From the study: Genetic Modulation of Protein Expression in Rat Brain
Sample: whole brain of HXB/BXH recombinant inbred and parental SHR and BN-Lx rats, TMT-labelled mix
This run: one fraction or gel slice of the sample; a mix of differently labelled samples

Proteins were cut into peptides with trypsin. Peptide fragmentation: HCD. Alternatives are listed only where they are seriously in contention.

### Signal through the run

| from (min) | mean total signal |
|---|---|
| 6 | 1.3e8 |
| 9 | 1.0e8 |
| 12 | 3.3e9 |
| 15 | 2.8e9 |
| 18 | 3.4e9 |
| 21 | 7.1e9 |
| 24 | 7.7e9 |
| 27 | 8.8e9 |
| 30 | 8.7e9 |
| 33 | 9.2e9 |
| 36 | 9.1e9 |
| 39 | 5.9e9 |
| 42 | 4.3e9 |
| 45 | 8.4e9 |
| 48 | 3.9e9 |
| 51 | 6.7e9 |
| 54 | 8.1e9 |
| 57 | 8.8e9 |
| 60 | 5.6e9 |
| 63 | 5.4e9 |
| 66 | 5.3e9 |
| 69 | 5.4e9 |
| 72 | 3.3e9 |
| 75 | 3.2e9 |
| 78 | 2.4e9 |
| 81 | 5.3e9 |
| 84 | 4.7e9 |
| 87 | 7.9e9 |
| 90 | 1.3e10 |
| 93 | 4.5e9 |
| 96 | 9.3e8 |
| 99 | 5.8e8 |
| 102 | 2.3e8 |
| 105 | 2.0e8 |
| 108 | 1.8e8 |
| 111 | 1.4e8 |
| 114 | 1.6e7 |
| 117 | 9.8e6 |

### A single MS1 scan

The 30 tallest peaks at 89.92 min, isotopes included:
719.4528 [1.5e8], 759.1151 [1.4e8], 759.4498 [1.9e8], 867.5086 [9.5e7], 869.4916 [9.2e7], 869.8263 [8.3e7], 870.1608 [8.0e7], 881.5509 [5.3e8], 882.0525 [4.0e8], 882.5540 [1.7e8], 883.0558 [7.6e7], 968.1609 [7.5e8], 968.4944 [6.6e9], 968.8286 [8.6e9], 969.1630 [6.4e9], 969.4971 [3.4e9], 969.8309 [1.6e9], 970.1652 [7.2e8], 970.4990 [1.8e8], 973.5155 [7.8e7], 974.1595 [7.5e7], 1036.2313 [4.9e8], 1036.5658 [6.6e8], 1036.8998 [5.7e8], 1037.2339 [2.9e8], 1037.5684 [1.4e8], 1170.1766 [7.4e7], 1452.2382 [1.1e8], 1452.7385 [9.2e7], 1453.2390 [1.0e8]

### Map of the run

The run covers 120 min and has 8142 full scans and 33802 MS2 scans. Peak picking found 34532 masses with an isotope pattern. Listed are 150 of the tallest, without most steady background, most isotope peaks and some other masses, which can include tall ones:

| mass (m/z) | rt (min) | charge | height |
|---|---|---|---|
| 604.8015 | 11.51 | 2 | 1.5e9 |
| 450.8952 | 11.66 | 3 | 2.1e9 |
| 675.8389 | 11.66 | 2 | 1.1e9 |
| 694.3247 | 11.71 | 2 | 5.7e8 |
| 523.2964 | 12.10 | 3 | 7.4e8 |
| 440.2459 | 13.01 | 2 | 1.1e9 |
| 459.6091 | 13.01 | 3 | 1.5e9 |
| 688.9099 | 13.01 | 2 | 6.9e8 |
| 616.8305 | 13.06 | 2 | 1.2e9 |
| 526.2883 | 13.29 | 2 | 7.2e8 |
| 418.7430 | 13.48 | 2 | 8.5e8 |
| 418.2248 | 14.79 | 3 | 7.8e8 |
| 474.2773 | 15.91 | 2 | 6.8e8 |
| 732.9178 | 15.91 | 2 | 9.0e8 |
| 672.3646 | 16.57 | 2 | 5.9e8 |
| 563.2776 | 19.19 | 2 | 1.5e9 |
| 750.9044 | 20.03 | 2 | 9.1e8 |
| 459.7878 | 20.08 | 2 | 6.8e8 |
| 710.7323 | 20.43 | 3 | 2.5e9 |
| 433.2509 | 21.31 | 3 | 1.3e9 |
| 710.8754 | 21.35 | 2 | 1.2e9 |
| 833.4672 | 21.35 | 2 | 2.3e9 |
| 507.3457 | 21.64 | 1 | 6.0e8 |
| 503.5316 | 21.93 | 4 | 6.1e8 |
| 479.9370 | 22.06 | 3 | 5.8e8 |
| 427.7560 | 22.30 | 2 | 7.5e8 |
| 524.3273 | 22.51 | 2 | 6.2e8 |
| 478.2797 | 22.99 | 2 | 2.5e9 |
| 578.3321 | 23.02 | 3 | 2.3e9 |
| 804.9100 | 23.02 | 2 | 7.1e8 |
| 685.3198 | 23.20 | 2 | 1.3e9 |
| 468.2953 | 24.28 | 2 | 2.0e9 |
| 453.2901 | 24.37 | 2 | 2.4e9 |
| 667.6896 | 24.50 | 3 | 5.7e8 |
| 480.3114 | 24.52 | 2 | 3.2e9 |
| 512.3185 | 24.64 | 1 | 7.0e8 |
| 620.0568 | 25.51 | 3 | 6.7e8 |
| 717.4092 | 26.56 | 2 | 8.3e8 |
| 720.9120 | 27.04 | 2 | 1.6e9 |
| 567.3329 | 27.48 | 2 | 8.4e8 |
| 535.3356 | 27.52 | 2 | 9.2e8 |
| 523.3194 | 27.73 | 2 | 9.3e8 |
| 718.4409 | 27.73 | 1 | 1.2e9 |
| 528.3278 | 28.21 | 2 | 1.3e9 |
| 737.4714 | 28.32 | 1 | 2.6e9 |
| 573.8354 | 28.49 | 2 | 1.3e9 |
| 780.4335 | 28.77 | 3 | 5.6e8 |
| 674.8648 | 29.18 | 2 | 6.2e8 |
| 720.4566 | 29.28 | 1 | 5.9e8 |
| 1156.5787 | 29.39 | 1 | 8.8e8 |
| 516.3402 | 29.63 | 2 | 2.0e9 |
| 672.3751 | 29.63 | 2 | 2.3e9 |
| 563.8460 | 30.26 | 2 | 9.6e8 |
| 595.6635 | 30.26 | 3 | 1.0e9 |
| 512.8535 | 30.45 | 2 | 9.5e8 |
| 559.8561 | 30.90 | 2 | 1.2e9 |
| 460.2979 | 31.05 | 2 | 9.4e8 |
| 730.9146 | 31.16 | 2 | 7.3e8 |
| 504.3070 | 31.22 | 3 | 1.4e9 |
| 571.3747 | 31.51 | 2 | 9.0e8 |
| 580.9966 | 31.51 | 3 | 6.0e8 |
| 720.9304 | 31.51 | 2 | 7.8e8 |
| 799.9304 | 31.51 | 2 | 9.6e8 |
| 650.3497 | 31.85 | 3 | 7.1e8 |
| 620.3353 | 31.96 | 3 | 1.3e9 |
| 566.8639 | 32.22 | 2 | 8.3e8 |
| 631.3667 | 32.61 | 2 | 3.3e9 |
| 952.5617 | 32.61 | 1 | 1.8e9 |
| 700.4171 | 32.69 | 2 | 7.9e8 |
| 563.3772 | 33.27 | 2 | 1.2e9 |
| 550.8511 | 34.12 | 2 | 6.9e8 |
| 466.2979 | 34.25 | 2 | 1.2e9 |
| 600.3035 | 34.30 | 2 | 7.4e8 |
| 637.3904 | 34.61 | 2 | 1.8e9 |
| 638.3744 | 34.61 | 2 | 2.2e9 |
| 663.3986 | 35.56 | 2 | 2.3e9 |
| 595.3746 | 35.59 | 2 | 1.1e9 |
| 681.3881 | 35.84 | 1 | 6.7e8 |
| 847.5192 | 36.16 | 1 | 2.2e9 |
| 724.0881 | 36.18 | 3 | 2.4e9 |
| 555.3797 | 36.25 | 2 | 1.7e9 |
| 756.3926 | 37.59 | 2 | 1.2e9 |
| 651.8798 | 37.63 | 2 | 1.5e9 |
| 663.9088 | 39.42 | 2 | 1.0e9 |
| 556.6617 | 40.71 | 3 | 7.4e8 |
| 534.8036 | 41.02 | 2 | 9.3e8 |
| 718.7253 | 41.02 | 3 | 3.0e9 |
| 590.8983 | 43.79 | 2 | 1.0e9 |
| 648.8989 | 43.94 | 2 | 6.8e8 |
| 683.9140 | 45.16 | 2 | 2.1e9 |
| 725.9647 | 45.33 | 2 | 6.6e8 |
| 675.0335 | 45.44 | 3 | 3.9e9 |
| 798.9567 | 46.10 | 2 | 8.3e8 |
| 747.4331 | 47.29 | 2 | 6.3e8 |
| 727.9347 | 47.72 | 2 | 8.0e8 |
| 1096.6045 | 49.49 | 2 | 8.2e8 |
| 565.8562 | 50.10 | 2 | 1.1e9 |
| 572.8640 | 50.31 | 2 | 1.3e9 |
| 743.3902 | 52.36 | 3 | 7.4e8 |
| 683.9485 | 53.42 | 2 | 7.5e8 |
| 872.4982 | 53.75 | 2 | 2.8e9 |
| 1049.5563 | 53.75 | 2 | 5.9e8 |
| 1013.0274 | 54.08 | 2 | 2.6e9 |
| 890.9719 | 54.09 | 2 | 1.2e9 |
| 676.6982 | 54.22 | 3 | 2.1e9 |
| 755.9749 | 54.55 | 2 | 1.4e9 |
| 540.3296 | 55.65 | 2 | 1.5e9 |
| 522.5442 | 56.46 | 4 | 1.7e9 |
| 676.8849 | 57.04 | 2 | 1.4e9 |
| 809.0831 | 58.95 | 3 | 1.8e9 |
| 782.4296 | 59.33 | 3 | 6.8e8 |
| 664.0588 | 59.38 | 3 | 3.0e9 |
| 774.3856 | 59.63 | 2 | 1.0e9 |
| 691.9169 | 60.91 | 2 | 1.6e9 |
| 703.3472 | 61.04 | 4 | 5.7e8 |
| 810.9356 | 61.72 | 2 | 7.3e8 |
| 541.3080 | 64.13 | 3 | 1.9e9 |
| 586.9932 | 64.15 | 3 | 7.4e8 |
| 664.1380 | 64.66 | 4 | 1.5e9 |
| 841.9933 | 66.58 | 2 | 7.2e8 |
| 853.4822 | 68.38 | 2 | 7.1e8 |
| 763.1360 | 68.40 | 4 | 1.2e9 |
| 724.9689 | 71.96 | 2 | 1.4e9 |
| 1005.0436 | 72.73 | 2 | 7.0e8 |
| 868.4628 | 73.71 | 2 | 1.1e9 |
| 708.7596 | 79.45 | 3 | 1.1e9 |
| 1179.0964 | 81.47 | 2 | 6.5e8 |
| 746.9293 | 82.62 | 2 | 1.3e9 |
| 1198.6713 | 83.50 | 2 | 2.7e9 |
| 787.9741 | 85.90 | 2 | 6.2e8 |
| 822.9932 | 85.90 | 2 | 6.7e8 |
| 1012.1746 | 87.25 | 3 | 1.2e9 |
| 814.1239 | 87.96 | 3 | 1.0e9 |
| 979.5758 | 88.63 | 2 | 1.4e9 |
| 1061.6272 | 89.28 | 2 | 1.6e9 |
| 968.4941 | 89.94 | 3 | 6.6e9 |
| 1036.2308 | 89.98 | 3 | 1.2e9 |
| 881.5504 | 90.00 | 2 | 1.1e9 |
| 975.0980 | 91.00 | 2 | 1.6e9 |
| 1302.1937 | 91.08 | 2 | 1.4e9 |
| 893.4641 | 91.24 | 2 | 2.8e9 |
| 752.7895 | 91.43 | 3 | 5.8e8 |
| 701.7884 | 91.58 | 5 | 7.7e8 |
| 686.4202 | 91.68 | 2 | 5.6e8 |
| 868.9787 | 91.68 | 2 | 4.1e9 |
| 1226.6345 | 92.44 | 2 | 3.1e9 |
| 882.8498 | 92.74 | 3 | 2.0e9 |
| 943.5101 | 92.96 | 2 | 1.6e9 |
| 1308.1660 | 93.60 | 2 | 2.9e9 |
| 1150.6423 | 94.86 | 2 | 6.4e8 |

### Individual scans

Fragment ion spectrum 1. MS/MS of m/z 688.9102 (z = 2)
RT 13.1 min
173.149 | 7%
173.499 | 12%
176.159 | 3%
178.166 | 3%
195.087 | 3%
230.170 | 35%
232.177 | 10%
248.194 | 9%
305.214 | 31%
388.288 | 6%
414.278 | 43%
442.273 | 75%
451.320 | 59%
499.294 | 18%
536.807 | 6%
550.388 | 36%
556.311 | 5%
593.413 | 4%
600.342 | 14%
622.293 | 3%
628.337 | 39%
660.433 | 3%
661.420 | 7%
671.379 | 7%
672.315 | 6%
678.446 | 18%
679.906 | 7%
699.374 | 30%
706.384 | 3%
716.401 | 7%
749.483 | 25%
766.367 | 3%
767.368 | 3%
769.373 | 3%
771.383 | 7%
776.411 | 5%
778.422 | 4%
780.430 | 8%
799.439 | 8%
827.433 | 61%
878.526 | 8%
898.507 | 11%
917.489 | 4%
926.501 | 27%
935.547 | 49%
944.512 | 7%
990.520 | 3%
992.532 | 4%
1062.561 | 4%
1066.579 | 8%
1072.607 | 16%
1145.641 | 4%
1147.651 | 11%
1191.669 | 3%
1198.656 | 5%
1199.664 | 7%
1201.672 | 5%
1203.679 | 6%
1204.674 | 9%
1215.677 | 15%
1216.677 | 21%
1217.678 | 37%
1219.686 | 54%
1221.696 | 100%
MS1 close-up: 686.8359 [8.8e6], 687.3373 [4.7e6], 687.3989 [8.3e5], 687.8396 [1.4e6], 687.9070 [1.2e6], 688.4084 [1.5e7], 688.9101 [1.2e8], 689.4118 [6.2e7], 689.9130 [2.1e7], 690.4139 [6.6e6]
Candidates:
1. [TMTpro]-HGEAQVK[TMTpro] - 0.99
From: Phosphoglycerate mutase 1 (Pgam1, P25113)
Peak assignments:
mz,ion
442.273,b1
827.433,b5
451.320,y1
935.547,y6
414.278,a1
628.337,b3
550.388,y2
305.214,cleaved tag
699.374,b4
926.501,b6
749.483,y4
499.294,b2
678.446,y3
600.342,a3
898.507,a6
878.526,y5
799.439,a5
671.379,a4
679.906,precursor-H2O(2+)
661.420,y3-NH3
660.433,y3-H2O

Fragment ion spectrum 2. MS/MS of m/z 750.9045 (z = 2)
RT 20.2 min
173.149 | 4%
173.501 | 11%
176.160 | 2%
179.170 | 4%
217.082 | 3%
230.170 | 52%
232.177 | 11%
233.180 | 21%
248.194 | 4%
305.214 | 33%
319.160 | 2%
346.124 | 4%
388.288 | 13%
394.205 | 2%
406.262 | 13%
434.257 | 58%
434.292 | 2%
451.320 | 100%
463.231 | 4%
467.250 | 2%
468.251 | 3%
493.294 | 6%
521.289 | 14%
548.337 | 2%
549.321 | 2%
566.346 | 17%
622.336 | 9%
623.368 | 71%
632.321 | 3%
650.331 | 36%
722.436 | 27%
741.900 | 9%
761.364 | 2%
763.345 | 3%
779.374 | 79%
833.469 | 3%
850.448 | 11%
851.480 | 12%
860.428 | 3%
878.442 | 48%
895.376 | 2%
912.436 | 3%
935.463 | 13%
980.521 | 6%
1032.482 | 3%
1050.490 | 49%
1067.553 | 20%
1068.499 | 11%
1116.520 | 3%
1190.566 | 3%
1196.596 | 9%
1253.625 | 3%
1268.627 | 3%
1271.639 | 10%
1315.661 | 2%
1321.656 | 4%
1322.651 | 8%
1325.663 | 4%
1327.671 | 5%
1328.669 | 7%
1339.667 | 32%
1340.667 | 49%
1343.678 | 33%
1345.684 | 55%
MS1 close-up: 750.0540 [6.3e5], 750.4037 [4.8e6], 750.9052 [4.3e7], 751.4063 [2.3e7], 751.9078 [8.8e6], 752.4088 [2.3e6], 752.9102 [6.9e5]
Candidates:
1. [TMTpro]-ESEEVGDK[TMTpro] - 0.99
From: Microtubule-associated protein 2 (Map2, P15146)
Peak assignments:
mz,ion
451.320,y1
779.374,b4
623.368,y3
434.257,b1
1050.490,b7
878.442,b5
650.331,b3
305.214,cleaved tag
722.436,y4
1067.553,y7
566.346,y2
521.289,b2
935.463,b6
406.262,a1
851.480,y5
850.448,a5
741.900,precursor-H2O(2+)
622.336,a3
980.521,y6
493.294,a2
346.124,internal-SEE
632.321,b3-H2O
833.469,y5-H2O
1032.482,b7-H2O
860.428,b5-H2O
217.082,internal-SE
549.321,y2-NH3
548.337,y2-H2O
434.292,y1-NH3
761.364,b4-H2O

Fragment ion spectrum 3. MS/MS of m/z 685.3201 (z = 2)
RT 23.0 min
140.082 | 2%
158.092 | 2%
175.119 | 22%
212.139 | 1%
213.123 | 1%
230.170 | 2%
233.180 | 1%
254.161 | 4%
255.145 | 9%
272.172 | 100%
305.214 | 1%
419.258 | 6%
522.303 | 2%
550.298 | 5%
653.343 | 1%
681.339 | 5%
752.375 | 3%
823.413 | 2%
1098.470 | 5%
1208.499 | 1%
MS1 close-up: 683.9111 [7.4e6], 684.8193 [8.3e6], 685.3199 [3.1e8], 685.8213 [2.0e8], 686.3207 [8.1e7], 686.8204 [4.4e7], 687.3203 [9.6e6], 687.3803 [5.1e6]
Candidates:
1. [TMTpro]-NMMAAC[Carbamidomethyl]DPR - 0.99
From: Tubulin beta-3 chain (Tubb3, Q4QRB4) (or a close relative)
Peak assignments:
mz,ion
272.172,y2
175.119,y1
255.145,y2-NH3
419.258,b1
1098.470,b7
550.298,b2
681.339,b3
254.161,y2-H2O
752.375,b4
158.092,y1-NH3
823.413,b5
522.303,a2
653.343,a3
305.214,cleaved tag

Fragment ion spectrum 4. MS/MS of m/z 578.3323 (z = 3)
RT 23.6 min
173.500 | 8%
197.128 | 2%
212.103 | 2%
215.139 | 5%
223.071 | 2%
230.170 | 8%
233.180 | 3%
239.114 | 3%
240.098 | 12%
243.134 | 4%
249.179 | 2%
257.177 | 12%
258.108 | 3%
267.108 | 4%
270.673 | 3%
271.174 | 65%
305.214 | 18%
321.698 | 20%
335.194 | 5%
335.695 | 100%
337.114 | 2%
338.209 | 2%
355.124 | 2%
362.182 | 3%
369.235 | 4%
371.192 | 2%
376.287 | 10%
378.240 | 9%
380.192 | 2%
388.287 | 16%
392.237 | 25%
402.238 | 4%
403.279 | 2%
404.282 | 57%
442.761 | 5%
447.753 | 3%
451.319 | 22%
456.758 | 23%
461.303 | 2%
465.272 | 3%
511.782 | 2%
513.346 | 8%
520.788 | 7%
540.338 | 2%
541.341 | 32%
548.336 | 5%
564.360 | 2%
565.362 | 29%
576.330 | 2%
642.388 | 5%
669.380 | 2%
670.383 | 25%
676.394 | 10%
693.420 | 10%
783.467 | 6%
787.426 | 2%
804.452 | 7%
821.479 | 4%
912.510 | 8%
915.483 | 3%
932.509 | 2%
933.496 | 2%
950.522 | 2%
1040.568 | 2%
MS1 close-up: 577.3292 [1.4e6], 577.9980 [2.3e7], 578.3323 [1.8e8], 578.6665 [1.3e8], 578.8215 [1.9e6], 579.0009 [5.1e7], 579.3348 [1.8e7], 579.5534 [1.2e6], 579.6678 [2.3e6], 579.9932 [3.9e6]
Candidates:
1. [TMTpro]-VHELEQQNK[TMTpro] - 0.99
From: Neurofilament light polypeptide (Nefl, P19527)
Peak assignments:
mz,ion
335.695,b3(2+)
271.174,b2(2+)
404.282,b1
541.341,b2
565.362,y2
670.383,b3
392.237,b4(2+)
456.758,b5(2+)
451.319,y1
305.214,cleaved tag
240.098,internal-EQ-H2O
693.420,y3
676.394,y3-NH3
376.287,a1
912.510,b5
513.346,a2
520.788,b6(2+)
804.452,y4-NH3
783.467,b4
548.336,y2-NH3
215.139,internal-EL-CO
642.388,a3
267.108,internal-HE
243.134,internal-EL
821.479,y4
239.114,internal-HE-CO
258.108,internal-EQ
447.753,b5-H2O(2+)
362.182,internal-HEL-H2O
950.522,y5
1040.568,b6
511.782,b6-H2O(2+)
933.496,y5-NH3
932.509,y5-H2O
371.192,internal-LEQ
380.192,internal-HEL

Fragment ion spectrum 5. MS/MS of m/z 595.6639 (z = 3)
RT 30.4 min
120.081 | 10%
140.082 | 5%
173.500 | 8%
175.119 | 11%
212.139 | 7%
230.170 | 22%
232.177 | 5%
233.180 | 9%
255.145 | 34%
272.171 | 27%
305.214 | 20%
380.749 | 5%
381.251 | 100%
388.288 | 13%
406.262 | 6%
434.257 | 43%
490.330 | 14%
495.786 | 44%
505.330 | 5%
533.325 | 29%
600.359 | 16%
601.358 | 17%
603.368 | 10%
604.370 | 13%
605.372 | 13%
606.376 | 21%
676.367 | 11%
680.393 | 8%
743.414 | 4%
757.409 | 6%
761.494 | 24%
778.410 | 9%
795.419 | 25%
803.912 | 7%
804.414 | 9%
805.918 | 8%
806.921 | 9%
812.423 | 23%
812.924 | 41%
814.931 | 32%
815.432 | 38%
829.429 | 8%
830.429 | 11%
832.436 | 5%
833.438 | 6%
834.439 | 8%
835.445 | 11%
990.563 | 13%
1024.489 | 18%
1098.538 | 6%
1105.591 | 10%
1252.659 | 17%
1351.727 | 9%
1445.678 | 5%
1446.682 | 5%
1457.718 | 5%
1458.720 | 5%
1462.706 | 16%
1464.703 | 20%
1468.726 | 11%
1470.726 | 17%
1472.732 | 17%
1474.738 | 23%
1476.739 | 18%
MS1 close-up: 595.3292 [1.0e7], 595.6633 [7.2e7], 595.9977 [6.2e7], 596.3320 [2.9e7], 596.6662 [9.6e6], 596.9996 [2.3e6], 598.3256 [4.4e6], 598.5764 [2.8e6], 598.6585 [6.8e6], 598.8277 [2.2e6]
Candidates:
1. [TMTpro]-EVFDNDGK[TMTpro]PR - 0.99
From: Protein phosphatase 3 catalytic subunit alpha (Ppp3ca, P63329)
Peak assignments:
mz,ion
381.251,y4(2+)
495.786,y6(2+)
434.257,b1
255.145,y2-NH3
533.325,b2
272.171,y2
795.419,b4
761.494,y4
305.214,cleaved tag
1024.489,b6
1252.659,y8
490.330,internal-GK[TMTpro]
990.563,y6
676.367,y9(2+)
175.119,y1
1105.591,y7
120.081,imm F
1351.727,y9
680.393,b3
406.262,a1
757.409,b8(2+)
505.330,a2

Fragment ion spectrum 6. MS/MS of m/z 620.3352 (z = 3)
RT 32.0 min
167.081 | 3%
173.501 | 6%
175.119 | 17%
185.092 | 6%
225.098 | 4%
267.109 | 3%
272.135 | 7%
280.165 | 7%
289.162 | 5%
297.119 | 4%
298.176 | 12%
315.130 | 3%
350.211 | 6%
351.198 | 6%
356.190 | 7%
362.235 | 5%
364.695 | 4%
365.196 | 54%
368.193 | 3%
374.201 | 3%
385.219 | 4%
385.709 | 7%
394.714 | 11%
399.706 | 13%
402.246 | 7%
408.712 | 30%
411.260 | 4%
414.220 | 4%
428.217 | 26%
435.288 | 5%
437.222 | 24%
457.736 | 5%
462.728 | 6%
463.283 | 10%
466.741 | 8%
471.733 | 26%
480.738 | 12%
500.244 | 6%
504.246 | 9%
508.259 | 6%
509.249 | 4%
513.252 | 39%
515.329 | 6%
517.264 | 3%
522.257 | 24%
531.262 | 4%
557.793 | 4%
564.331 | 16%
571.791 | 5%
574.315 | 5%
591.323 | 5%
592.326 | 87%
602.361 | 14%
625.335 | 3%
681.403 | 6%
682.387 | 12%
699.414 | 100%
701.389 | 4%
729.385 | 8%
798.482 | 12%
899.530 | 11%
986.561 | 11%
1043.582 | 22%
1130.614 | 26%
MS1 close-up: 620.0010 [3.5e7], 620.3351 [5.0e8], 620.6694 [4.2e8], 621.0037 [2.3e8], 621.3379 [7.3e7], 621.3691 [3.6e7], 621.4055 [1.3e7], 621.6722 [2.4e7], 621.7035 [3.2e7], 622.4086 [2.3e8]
Candidates:
1. [TMTpro]-GTEHSGSTVPSILNR - 0.99
From: V-type proton ATPase 116 kDa subunit a 1 (Atp6v0a1, P25286)
Peak assignments:
mz,ion
699.414,y6
592.326,b3
365.196,b4(2+)
408.712,b5(2+)
428.217,b6-H2O(2+)
471.733,b7-H2O(2+)
1130.614,y11
522.257,b8-H2O(2+)
437.222,b6(2+)
1043.582,y10
175.119,y1
564.331,a3
602.361,y5
399.706,b5-H2O(2+)
798.482,y7
682.387,y6-NH3
480.738,b7(2+)
298.176,internal-TVP
899.530,y8
986.561,y9
463.283,b2
729.385,b4
280.165,internal-TVP-H2O
356.190,b4-H2O(2+)
402.246,y3
272.135,y2-NH3
185.092,internal-PS
681.403,y6-H2O
515.329,y4
350.211,y6(2+)
571.791,b9-H2O(2+)
574.315,b3-H2O
362.235,b1
289.162,y2
435.288,a2
701.389,a4
531.262,b8(2+)
385.219,y3-NH3
225.098,internal-HS
411.260,internal-PSIL
625.335,y12-H2O(2+)
267.109,internal-EH
167.081,internal-PS-H2O

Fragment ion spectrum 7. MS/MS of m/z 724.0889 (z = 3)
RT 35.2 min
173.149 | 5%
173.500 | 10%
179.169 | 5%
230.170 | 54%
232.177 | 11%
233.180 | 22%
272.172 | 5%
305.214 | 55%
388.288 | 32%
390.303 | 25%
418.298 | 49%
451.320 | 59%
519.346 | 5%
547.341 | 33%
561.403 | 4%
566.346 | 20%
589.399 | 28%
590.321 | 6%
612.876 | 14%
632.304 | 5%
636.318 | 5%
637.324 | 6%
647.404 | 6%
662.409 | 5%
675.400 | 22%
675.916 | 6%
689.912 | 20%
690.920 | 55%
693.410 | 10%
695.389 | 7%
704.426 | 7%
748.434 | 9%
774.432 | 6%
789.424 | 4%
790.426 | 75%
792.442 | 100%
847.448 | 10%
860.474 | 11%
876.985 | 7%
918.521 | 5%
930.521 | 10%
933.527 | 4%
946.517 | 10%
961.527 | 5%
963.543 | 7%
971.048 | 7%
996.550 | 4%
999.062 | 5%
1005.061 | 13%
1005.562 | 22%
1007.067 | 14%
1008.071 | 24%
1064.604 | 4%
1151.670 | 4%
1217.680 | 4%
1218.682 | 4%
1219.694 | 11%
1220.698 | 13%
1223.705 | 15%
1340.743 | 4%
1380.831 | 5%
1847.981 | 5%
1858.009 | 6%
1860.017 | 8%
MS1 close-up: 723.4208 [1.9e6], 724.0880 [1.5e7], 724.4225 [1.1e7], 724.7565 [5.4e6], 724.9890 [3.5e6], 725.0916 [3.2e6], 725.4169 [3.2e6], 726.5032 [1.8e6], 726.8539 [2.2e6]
Candidates:
1. [TMTpro]-IEQDGVK[TMTpro]PEDK[TMTpro] - 0.99
From: Neuromodulin (Gap43, P07936)
Peak assignments:
mz,ion
792.442,y4
790.426,b4
451.320,y1
690.920,y7(2+)
305.214,cleaved tag
418.298,b1
547.341,b2
589.399,internal-GVK[TMTpro]
390.303,a1
675.400,b3
689.912,b7(2+)
566.346,y2
612.876,y5(2+)
860.474,b10(2+)
847.448,b5
946.517,b6
748.434,y8(2+)
695.389,y3
876.985,y10(2+)
704.426,internal-DGVK[TMTpro]
774.432,y4-H2O
647.404,a3
1380.831,y7
918.521,a6
519.346,a2
662.409,y6(2+)

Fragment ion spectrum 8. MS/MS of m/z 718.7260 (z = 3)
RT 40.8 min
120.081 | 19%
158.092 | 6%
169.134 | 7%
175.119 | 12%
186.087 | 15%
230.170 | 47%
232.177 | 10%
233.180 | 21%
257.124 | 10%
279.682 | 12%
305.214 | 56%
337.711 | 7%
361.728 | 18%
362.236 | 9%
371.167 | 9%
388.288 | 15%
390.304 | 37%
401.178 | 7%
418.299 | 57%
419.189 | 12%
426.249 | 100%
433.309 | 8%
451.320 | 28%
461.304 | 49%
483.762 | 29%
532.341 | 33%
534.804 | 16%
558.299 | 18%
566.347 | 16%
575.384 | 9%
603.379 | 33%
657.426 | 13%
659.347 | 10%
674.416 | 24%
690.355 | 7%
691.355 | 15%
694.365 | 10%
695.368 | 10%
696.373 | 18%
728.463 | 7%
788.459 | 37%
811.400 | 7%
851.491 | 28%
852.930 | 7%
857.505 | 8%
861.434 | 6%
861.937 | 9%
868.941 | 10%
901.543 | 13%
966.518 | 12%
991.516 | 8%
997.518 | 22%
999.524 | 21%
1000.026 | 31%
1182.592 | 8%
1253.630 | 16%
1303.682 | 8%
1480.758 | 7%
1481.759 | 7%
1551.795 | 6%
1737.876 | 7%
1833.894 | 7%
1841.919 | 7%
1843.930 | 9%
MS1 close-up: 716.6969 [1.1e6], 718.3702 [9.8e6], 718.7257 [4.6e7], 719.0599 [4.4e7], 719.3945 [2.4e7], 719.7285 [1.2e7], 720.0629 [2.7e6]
Candidates:
1. [TMTpro]-INAANIATDDERDK[TMTpro] - 0.99
From: Sodium/potassium-transporting ATPase subunit beta-2 (Atp1b2, P13638)
Peak assignments:
mz,ion
426.249,y4(2+)
418.299,b1
305.214,cleaved tag
788.459,b5
390.304,a1
603.379,b3
532.341,b2
483.762,y5(2+)
451.320,y1
851.491,y4
674.416,b4
361.728,y3(2+)
1253.630,y8
566.347,y2
186.087,internal-NA
901.543,b6
966.518,y5
868.941,y13(2+)
257.124,internal-NAA
575.384,a3
371.167,internal-NAAN
433.309,y1-H2O
1303.682,b10
1182.592,y7
1481.759,y10 isotope
1480.758,y10
401.178,internal-DER
158.092,internal-NA-CO
1551.795,y11

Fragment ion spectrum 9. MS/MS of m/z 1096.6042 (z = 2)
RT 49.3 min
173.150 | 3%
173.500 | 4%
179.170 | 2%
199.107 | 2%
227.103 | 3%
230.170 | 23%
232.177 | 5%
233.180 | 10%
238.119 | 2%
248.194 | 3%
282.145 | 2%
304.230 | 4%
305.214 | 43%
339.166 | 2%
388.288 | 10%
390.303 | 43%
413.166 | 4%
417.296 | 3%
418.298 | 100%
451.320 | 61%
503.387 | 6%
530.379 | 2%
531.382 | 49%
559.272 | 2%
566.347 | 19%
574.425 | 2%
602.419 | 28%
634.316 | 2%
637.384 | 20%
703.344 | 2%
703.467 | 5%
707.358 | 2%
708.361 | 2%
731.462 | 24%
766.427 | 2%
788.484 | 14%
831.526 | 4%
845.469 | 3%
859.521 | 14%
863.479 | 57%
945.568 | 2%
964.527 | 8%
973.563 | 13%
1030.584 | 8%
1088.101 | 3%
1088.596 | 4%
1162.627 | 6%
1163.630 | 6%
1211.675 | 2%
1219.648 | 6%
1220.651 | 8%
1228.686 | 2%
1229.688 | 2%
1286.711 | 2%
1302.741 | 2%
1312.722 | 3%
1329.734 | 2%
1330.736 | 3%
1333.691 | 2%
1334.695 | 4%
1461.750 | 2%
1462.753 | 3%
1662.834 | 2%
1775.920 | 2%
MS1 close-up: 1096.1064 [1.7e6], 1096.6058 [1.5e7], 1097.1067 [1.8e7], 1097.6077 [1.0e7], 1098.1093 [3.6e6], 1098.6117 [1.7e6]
Candidates:
1. [TMTpro]-IIAEGANGPTTPEADK[TMTpro] - 0.99
From: Glutamate dehydrogenase 1, mitochondrial (Glud1, P10860)
Peak assignments:
mz,ion
418.298,b1
451.320,y1
863.479,y5
531.382,b2
390.303,a1
305.214,cleaved tag
602.419,b3
731.462,b4
637.384,y3
566.347,y2
788.484,b5
859.521,b6
973.563,b7
964.527,y6
1030.584,b8
1220.651,y9 isotope
1163.630,y8 isotope
503.387,a2
1219.648,y9
1162.627,y8
703.467,a4
831.526,a6
413.166,internal-PEAD
1088.596,precursor-NH3(2+) isotope
845.469,y5-H2O
227.103,internal-PE
1088.101,precursor-NH3(2+)
945.568,a7
766.427,y4
1333.691,y10
1229.688,b10 isotope
199.107,internal-PT
1461.750,y12
1228.686,b10
574.425,a3
1329.734,b11

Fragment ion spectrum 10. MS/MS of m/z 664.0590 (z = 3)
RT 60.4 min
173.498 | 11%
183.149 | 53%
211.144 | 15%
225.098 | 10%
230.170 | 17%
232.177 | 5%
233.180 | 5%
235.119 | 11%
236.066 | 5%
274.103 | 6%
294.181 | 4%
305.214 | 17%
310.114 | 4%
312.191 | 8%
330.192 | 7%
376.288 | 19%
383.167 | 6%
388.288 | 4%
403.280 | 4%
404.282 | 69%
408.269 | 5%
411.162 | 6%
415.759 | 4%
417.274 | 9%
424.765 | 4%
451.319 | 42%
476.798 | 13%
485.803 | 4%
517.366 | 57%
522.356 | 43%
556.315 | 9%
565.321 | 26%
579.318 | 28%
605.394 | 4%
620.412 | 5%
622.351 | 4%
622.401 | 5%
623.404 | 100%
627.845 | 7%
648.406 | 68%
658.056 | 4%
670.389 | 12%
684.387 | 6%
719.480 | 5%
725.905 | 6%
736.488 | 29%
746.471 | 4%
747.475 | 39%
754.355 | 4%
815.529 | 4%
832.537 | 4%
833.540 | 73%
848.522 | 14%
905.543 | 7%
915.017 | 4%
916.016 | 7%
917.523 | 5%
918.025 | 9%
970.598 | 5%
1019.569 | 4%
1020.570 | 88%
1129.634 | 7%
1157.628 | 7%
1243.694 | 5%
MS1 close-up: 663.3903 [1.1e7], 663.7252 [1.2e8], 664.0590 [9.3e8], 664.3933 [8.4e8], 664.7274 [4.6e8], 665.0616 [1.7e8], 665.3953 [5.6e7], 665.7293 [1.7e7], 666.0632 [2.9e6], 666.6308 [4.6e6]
Candidates:
1. [TMTpro]-VIMVTGDHPITAK[TMTpro] - 0.99
From: Sodium/potassium-transporting ATPase subunit alpha-1 (Atp1a1, P06685) (or a close relative)
Peak assignments:
mz,ion
623.404,y3
1020.570,b7
833.540,y5
404.282,b1
648.406,b3
517.366,b2
183.149,internal-PI-CO
522.356,y2
451.319,y1
747.475,b4
736.488,y4
579.318,b8(2+)
376.288,a1
305.214,cleaved tag
211.144,internal-PI
848.522,b5
476.798,y6-H2O(2+)
235.119,internal-HP
417.274,y5(2+)
312.191,internal-PIT
627.845,b9(2+)
905.543,b6
1157.628,b8
1129.634,a8
725.905,b11-H2O(2+)
274.103,internal-TGD
411.162,internal-TGDH
684.387,b10(2+)
970.598,y6
408.269,y5-H2O(2+)
719.480,a4
620.412,a3
1243.694,y9
658.056,precursor-H2O(3+)
815.529,y5-H2O
605.394,y3-H2O
310.114,internal-GDH
622.351,y9(2+)
485.803,y6(2+)
294.181,internal-PIT-H2O

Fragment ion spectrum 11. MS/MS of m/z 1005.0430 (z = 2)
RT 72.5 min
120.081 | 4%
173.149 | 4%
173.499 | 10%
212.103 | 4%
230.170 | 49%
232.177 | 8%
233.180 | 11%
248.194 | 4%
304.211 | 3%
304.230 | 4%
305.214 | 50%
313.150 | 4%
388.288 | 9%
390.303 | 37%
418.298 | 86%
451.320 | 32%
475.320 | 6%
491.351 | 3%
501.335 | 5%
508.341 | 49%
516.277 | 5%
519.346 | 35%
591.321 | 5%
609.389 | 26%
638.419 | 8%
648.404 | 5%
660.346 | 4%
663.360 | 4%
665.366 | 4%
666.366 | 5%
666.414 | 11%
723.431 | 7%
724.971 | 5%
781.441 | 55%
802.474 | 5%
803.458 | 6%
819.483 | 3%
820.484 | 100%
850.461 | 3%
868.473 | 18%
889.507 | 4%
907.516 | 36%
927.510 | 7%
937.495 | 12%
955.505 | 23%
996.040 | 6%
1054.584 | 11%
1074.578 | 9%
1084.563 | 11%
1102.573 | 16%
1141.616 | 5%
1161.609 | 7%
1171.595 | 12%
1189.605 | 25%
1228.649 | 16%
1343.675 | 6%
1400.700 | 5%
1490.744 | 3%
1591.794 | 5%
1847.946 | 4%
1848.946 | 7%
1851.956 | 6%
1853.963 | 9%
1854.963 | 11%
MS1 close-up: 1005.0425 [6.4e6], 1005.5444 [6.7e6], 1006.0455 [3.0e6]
Candidates:
1. [TMTpro]-LTFDSSFSPNTGK[TMTpro] - 0.99
From: Non-selective voltage-gated ion channel VDAC1 (Vdac1, Q9Z2L0)
Peak assignments:
mz,ion
820.484,y5
418.298,b1
781.441,b4
305.214,cleaved tag
508.341,y2
390.303,a1
907.516,y6
519.346,b2
451.320,y1
609.389,y3
1189.605,b8
955.505,b6
868.473,b5
1102.573,b7
1228.649,y9
937.495,b6-H2O
1171.595,b8-H2O
1054.584,y7
666.414,b3
1084.563,b7-H2O
1074.578,a7
638.419,a3
1161.609,a8
927.510,a6
723.431,y4
1343.675,y10
996.040,precursor-H2O(2+)
803.458,y5-NH3
1400.700,b10
501.335,b2-H2O
648.404,b3-H2O
802.474,y5-H2O
1141.616,y8
1591.794,y12
212.103,internal-PN
120.081,imm F
313.150,internal-PNT
889.507,y6-H2O
850.461,b5-H2O
491.351,a2
1490.744,y11

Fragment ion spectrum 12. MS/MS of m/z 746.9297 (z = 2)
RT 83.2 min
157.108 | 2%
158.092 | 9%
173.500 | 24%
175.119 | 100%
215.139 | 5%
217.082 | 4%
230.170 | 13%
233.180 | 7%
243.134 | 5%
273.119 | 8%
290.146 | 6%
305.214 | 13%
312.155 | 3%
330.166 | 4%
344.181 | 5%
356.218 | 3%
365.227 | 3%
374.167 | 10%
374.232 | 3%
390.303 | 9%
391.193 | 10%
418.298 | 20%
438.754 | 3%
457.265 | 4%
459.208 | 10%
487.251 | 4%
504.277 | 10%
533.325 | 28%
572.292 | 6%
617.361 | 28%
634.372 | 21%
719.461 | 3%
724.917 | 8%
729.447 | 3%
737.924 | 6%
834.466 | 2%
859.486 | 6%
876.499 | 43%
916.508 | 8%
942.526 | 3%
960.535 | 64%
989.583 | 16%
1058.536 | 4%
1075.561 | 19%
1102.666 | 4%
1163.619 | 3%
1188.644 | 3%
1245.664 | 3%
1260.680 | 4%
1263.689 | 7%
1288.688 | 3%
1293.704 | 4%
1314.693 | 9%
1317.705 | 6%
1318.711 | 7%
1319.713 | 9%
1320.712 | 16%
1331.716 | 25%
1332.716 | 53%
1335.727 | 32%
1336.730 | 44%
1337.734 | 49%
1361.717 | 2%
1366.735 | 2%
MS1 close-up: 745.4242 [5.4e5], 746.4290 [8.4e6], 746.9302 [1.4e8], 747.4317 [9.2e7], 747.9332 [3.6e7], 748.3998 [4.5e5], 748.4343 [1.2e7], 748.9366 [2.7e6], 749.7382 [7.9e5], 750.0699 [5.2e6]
Candidates:
1. [TMTpro]-IDTIEIITDR - 0.99
From: Heterogeneous nuclear ribonucleoproteins A2/B1 (Hnrnpa2b1, A7VJC2)
Peak assignments:
mz,ion
175.119,y1
960.535,y8
876.499,b5
533.325,b2
617.361,y5
634.372,b3
418.298,b1
1075.561,y9
989.583,b6
305.214,cleaved tag
374.167,y3-NH3
504.277,y4
391.193,y3
459.208,internal-DTIE
390.303,a1
158.092,y1-NH3
273.119,y2-NH3
737.924,precursor-H2O(2+)
859.486,y7
290.146,y2
215.139,internal-TI
243.134,internal-IE
344.181,internal-TIE
217.082,internal-DT
1058.536,y9-NH3
1102.666,b7
487.251,y4-NH3
330.166,internal-DTI
457.265,internal-TIEI
729.447,b4-H2O
312.155,internal-DTI-H2O
942.526,y8-H2O
356.218,internal-IEI
157.108,y1-H2O

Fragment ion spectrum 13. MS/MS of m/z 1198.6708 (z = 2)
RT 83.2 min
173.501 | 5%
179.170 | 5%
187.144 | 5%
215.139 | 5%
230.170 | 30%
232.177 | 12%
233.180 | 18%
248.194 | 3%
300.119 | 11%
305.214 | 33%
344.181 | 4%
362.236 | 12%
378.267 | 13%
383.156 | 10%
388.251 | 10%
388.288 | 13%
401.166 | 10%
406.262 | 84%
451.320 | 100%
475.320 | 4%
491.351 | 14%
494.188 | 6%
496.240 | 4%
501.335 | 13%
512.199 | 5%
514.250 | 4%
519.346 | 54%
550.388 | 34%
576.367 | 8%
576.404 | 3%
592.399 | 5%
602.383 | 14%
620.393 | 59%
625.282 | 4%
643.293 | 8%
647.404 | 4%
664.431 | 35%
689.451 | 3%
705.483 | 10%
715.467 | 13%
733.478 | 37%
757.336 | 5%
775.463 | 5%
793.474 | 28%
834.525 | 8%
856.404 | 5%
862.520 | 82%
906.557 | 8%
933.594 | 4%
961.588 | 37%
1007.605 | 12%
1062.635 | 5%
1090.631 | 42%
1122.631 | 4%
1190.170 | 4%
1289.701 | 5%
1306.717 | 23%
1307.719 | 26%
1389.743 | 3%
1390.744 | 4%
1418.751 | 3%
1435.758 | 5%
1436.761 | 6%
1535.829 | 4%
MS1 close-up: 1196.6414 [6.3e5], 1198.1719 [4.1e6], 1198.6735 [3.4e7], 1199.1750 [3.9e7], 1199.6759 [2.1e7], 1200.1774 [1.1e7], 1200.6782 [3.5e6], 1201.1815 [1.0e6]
Candidates:
1. [TMTpro]-TITLEVEPSDTIENVK[TMTpro] - 0.99
From: Ubiquitin-ribosomal protein eL40 fusion protein (Uba52, P62986) (or a close relative)
Peak assignments:
mz,ion
451.320,y1
406.262,b1
862.520,b5
620.393,b3
519.346,b2
1090.631,b7
733.478,b4
961.588,b6
664.431,y3
550.388,y2
305.214,cleaved tag
793.474,y4
1307.719,y9 isotope
1306.717,y9
602.383,b3-H2O
491.351,a2
715.467,b4-H2O
378.267,a1
501.335,b2-H2O
1007.605,y6
300.119,internal-PSD
401.166,internal-PSDT
705.483,a4
834.525,a5
906.557,y5
643.293,internal-PSDTIE
1436.761,y10 isotope
1435.758,y10
775.463,y4-H2O
215.139,internal-IT
187.144,internal-IT-CO
592.399,a3
1062.635,a7
1289.701,y9-NH3
514.250,internal-PSDTI
647.404,y3-NH3
1190.170,precursor-NH3(2+)
933.594,a6
1390.744,b10 isotope
344.181,internal-TLE
1122.631,y7
1389.743,b10

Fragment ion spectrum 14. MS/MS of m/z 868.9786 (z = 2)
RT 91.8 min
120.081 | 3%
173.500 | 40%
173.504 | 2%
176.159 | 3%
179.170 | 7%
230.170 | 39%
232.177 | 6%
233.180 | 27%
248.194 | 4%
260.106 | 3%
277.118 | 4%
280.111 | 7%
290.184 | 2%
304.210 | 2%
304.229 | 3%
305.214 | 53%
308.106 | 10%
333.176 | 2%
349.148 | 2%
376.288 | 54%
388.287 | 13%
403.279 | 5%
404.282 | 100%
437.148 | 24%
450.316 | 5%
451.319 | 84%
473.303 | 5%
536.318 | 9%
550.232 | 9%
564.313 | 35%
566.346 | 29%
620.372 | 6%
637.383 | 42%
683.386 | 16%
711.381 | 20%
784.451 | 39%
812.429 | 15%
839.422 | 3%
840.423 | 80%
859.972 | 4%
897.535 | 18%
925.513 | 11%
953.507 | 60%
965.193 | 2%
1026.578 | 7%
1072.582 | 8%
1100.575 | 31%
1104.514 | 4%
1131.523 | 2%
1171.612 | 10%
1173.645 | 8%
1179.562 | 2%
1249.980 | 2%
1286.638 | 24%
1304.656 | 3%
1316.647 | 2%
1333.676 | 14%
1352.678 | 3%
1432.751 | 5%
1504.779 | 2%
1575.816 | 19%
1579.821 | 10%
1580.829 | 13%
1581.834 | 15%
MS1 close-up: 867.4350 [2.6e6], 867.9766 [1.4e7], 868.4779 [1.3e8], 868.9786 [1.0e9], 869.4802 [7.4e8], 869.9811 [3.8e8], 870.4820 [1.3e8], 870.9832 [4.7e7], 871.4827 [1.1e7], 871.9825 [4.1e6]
Candidates:
1. [TMTpro]-VC[Carbamidomethyl]FELFADK[TMTpro] - 0.99
From: Peptidyl-prolyl cis-trans isomerase A (Ppia, P10111)
Peak assignments:
mz,ion
404.282,b1
451.319,y1
840.423,b4
953.507,b5
376.288,a1
305.214,cleaved tag
637.383,y3
784.451,y4
564.313,b2
1100.575,b6
566.346,y2
437.148,internal-C[Carbamidomethyl]FE
1286.638,b8
711.381,b3
897.535,y5
683.386,a3
812.429,a4
1333.676,y8
925.513,a5
1171.612,b7
308.106,internal-C[Carbamidomethyl]F
536.318,a2
550.232,internal-C[Carbamidomethyl]FEL
1173.645,y7
1072.582,a6
280.111,internal-C[Carbamidomethyl]F-CO
1026.578,y6
277.118,internal-FE
859.972,precursor-H2O(2+)
120.081,imm F
1316.647,y8-NH3

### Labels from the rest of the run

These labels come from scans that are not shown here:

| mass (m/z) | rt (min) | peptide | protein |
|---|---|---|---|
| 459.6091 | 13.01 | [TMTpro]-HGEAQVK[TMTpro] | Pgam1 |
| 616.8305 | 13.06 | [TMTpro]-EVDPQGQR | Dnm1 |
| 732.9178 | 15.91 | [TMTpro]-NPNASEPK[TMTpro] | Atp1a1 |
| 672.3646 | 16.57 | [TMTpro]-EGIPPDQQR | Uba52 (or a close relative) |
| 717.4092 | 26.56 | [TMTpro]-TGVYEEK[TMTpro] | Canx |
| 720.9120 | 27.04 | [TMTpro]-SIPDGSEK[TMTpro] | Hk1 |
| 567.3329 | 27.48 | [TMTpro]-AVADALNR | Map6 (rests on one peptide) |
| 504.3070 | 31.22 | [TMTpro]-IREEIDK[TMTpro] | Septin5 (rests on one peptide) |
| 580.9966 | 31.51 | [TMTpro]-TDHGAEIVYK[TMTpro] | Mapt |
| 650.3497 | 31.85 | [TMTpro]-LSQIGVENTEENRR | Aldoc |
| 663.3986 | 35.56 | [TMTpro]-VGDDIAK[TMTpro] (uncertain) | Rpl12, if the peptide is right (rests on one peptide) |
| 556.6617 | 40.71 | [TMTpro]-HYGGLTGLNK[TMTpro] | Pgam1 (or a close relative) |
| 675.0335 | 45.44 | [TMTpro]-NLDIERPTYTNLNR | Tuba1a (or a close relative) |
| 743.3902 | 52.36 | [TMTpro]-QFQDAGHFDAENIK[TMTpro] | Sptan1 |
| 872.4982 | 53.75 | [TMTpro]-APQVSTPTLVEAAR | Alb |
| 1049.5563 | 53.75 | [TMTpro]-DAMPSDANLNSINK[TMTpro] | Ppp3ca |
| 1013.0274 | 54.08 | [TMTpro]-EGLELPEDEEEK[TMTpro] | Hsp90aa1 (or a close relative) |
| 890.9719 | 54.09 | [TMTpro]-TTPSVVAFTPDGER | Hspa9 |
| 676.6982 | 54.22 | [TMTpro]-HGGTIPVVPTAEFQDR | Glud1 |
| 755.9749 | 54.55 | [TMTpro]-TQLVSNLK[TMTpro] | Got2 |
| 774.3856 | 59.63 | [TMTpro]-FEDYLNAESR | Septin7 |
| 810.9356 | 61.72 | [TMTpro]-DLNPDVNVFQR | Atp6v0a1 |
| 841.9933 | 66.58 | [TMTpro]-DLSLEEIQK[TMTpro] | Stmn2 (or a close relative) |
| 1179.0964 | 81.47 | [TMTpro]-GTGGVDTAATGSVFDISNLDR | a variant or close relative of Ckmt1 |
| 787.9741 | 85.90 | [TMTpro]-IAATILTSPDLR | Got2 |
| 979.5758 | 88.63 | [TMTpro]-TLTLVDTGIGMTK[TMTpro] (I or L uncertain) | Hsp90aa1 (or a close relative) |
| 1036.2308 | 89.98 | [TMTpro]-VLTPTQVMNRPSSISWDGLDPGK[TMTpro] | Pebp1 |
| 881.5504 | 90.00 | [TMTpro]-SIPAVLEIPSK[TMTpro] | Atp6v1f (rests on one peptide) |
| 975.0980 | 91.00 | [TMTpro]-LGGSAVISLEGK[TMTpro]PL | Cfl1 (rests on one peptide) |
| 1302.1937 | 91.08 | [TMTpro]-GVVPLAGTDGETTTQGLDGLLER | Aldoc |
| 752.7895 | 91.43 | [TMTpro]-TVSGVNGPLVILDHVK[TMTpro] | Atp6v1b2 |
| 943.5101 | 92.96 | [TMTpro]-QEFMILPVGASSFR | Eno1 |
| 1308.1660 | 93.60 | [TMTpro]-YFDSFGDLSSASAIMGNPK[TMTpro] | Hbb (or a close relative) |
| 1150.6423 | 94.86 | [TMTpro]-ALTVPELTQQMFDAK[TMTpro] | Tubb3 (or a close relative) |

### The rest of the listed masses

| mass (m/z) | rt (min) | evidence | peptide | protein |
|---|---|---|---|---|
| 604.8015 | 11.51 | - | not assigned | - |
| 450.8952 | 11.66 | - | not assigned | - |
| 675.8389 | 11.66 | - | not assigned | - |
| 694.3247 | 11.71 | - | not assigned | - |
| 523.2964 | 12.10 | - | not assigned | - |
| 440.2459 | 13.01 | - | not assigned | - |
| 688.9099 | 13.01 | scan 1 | [TMTpro]-HGEAQVK[TMTpro] | Pgam1 |
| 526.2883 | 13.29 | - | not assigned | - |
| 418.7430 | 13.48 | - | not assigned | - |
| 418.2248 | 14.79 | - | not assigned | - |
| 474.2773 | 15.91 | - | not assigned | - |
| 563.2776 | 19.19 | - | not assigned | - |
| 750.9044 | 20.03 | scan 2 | [TMTpro]-ESEEVGDK[TMTpro] | Map2 |
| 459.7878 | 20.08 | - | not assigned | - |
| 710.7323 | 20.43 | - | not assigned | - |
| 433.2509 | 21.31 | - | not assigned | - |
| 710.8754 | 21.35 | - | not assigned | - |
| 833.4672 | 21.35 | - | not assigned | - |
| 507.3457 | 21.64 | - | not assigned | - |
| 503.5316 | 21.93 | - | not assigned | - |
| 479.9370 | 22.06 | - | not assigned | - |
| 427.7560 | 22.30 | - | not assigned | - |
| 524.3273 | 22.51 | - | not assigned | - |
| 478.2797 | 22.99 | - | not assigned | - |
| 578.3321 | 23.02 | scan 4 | [TMTpro]-VHELEQQNK[TMTpro] | Nefl |
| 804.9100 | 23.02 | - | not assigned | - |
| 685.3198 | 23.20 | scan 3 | [TMTpro]-NMMAAC[Carbamidomethyl]DPR | Tubb3 (or a close relative) |
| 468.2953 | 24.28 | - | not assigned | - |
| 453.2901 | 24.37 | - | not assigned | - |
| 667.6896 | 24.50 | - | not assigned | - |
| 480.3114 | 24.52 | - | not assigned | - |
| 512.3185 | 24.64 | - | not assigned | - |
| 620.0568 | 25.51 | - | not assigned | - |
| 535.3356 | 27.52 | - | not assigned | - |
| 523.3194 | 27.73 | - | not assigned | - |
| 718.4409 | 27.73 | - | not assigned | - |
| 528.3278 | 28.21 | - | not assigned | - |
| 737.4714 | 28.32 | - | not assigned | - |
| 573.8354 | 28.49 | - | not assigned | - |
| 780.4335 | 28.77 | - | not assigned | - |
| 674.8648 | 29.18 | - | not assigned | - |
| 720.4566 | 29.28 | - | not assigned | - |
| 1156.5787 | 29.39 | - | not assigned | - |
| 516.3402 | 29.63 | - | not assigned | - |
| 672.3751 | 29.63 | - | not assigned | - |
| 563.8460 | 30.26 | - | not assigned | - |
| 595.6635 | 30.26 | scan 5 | [TMTpro]-EVFDNDGK[TMTpro]PR | Ppp3ca |
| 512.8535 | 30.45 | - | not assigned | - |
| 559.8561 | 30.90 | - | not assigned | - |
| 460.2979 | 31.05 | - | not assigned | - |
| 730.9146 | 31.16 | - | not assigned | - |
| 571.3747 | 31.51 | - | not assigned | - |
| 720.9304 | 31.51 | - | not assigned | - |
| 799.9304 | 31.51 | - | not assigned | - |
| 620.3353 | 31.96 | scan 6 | [TMTpro]-GTEHSGSTVPSILNR | Atp6v0a1 |
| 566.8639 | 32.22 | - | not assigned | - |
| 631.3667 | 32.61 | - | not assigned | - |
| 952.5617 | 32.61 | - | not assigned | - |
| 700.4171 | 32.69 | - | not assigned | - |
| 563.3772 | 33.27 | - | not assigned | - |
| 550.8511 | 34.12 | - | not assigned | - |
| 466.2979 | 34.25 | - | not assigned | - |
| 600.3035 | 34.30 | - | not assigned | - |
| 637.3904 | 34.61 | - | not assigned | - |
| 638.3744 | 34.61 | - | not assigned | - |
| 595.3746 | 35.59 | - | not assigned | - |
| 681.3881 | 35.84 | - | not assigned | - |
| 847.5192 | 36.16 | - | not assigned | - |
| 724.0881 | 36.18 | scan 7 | [TMTpro]-IEQDGVK[TMTpro]PEDK[TMTpro] | Gap43 |
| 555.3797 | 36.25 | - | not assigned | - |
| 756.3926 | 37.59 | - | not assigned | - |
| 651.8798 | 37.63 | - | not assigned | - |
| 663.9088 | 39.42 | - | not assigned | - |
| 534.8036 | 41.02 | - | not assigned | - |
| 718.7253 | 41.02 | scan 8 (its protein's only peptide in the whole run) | [TMTpro]-INAANIATDDERDK[TMTpro] | Atp1b2 (rests on one peptide) |
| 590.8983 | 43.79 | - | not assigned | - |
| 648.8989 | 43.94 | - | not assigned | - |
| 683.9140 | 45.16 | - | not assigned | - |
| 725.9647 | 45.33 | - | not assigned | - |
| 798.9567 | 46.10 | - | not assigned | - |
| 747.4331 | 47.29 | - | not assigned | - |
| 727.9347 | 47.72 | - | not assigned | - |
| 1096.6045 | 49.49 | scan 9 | [TMTpro]-IIAEGANGPTTPEADK[TMTpro] | Glud1 |
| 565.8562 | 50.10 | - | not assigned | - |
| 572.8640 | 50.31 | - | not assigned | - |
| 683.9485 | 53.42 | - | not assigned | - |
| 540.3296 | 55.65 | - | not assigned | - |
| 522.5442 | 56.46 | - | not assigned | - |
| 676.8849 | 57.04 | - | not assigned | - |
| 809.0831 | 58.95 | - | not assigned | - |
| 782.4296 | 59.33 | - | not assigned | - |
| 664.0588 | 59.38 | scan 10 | [TMTpro]-VIMVTGDHPITAK[TMTpro] | Atp1a1 (or a close relative) |
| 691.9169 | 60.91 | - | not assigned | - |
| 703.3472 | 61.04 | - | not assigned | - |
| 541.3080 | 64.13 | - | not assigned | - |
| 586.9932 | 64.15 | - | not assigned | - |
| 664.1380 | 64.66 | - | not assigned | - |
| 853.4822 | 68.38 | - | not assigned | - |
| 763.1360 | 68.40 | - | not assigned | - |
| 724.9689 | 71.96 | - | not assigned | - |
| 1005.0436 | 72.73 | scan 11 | [TMTpro]-LTFDSSFSPNTGK[TMTpro] | Vdac1 |
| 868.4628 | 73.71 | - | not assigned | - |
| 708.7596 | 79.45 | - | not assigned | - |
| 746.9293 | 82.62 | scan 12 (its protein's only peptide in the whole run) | [TMTpro]-IDTIEIITDR | Hnrnpa2b1 (rests on one peptide) |
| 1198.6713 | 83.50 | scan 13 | [TMTpro]-TITLEVEPSDTIENVK[TMTpro] | Uba52 (or a close relative) |
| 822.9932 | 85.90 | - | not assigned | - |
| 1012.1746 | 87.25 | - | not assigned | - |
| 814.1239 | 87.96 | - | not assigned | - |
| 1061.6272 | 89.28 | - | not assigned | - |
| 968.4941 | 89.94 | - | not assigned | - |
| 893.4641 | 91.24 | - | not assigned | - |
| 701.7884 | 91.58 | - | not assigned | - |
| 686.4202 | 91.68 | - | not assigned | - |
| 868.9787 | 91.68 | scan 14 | [TMTpro]-VC[Carbamidomethyl]FELFADK[TMTpro] | Ppia |
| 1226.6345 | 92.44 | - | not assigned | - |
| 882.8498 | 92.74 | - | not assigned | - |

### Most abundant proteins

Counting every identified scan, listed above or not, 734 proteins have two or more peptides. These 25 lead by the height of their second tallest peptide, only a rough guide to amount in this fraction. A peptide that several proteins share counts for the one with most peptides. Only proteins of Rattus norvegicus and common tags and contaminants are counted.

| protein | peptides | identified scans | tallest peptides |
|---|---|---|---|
| Heat shock protein HSP 90-alpha (Hsp90aa1, P82995) | 5 | 62 | 2.6e9 1.4e9 2.3e8 |
| Fructose-bisphosphate aldolase C (Aldoc, P09117) | 5 | 38 | 3.3e9 1.4e9 7.1e8 |
| Sodium/potassium-transporting ATPase subunit alpha-1 (Atp1a1, P06685) | 6 | 100 | 3.0e9 9.0e8 4.4e8 |
| Glutamate dehydrogenase 1, mitochondrial (Glud1, P10860) | 4 | 26 | 2.1e9 8.2e8 3.3e7 |
| Phosphoglycerate mutase 1 (Pgam1, P25113) | 4 | 15 | 1.5e9 7.4e8 8.6e7 |
| V-type proton ATPase 116 kDa subunit a 1 (Atp6v0a1, P25286) | 6 | 24 | 1.3e9 7.3e8 4.2e7 |
| Tubulin beta-3 chain (Tubb3, Q4QRB4) | 7 | 72 | 1.3e9 6.4e8 6.5e7 |
| Aspartate aminotransferase, mitochondrial (Got2, P00507) | 5 | 25 | 1.4e9 6.2e8 1.8e7 |
| Ubiquitin-ribosomal protein eL40 fusion protein (Uba52, P62986) (or a close relative) | 3 | 42 | 2.7e9 5.9e8 2.3e6 |
| Protein phosphatase 3 catalytic subunit alpha (Ppp3ca, P63329) | 4 | 28 | 1.0e9 5.9e8 4.6e7 |
| Heat shock cognate 71 kDa protein (Hspa8, P63018) | 6 | 57 | 8.7e8 5.3e8 9.6e6 |
| Spectrin alpha chain, non-erythrocytic 1 (Sptan1, P16086) | 17 | 53 | 7.4e8 5.3e8 4.0e8 |
| Fructose-bisphosphate aldolase A (Aldoa, P05065) | 4 | 22 | 6.2e8 5.3e8 1.2e7 |
| Stress-70 protein, mitochondrial (Hspa9, P48721) | 5 | 23 | 1.2e9 4.9e8 1.8e8 |
| Guanine nucleotide-binding protein G(I)/G(S)/G(T) subunit beta-2 (Gnb2, P54313) (or a close relative) | 2 | 9 | 7.6e8 4.6e8 |
| Isoform 4 of Tropomyosin alpha-1 chain (Tpm1, P04692-4) (or a close relative) | 2 | 15 | 4.6e8 4.4e8 |
| Alpha-internexin (Ina, P23565) | 4 | 17 | 4.3e8 4.1e8 1.1e8 |
| Alpha-enolase (Eno1, P04764) | 4 | 24 | 1.6e9 3.8e8 1.9e7 |
| Stathmin-2 (Stmn2, P21818) | 3 | 15 | 7.2e8 3.8e8 4.8e7 |
| Transketolase (Tkt, P50137) | 4 | 20 | 4.3e8 3.5e8 1.7e7 |
| Neural cell adhesion molecule 1 (Ncam1, A0A8I6ACD2) | 8 | 52 | 3.3e8 3.3e8 3.1e8 |
| Band 4.1-like protein 1 (Epb41l1, Q9WTP0) | 8 | 26 | 4.1e8 2.8e8 2.5e8 |
| Spectrin beta chain (Sptbn1, A6JQC5) | 12 | 65 | 3.7e8 2.7e8 7.7e7 |
| Syntaxin-binding protein 1 (Stxbp1, P61765) | 5 | 22 | 3.1e8 2.6e8 1.0e8 |
| Synaptojanin-1 (Synj1, Q62910) | 3 | 13 | 3.0e8 2.6e8 1.3e8 |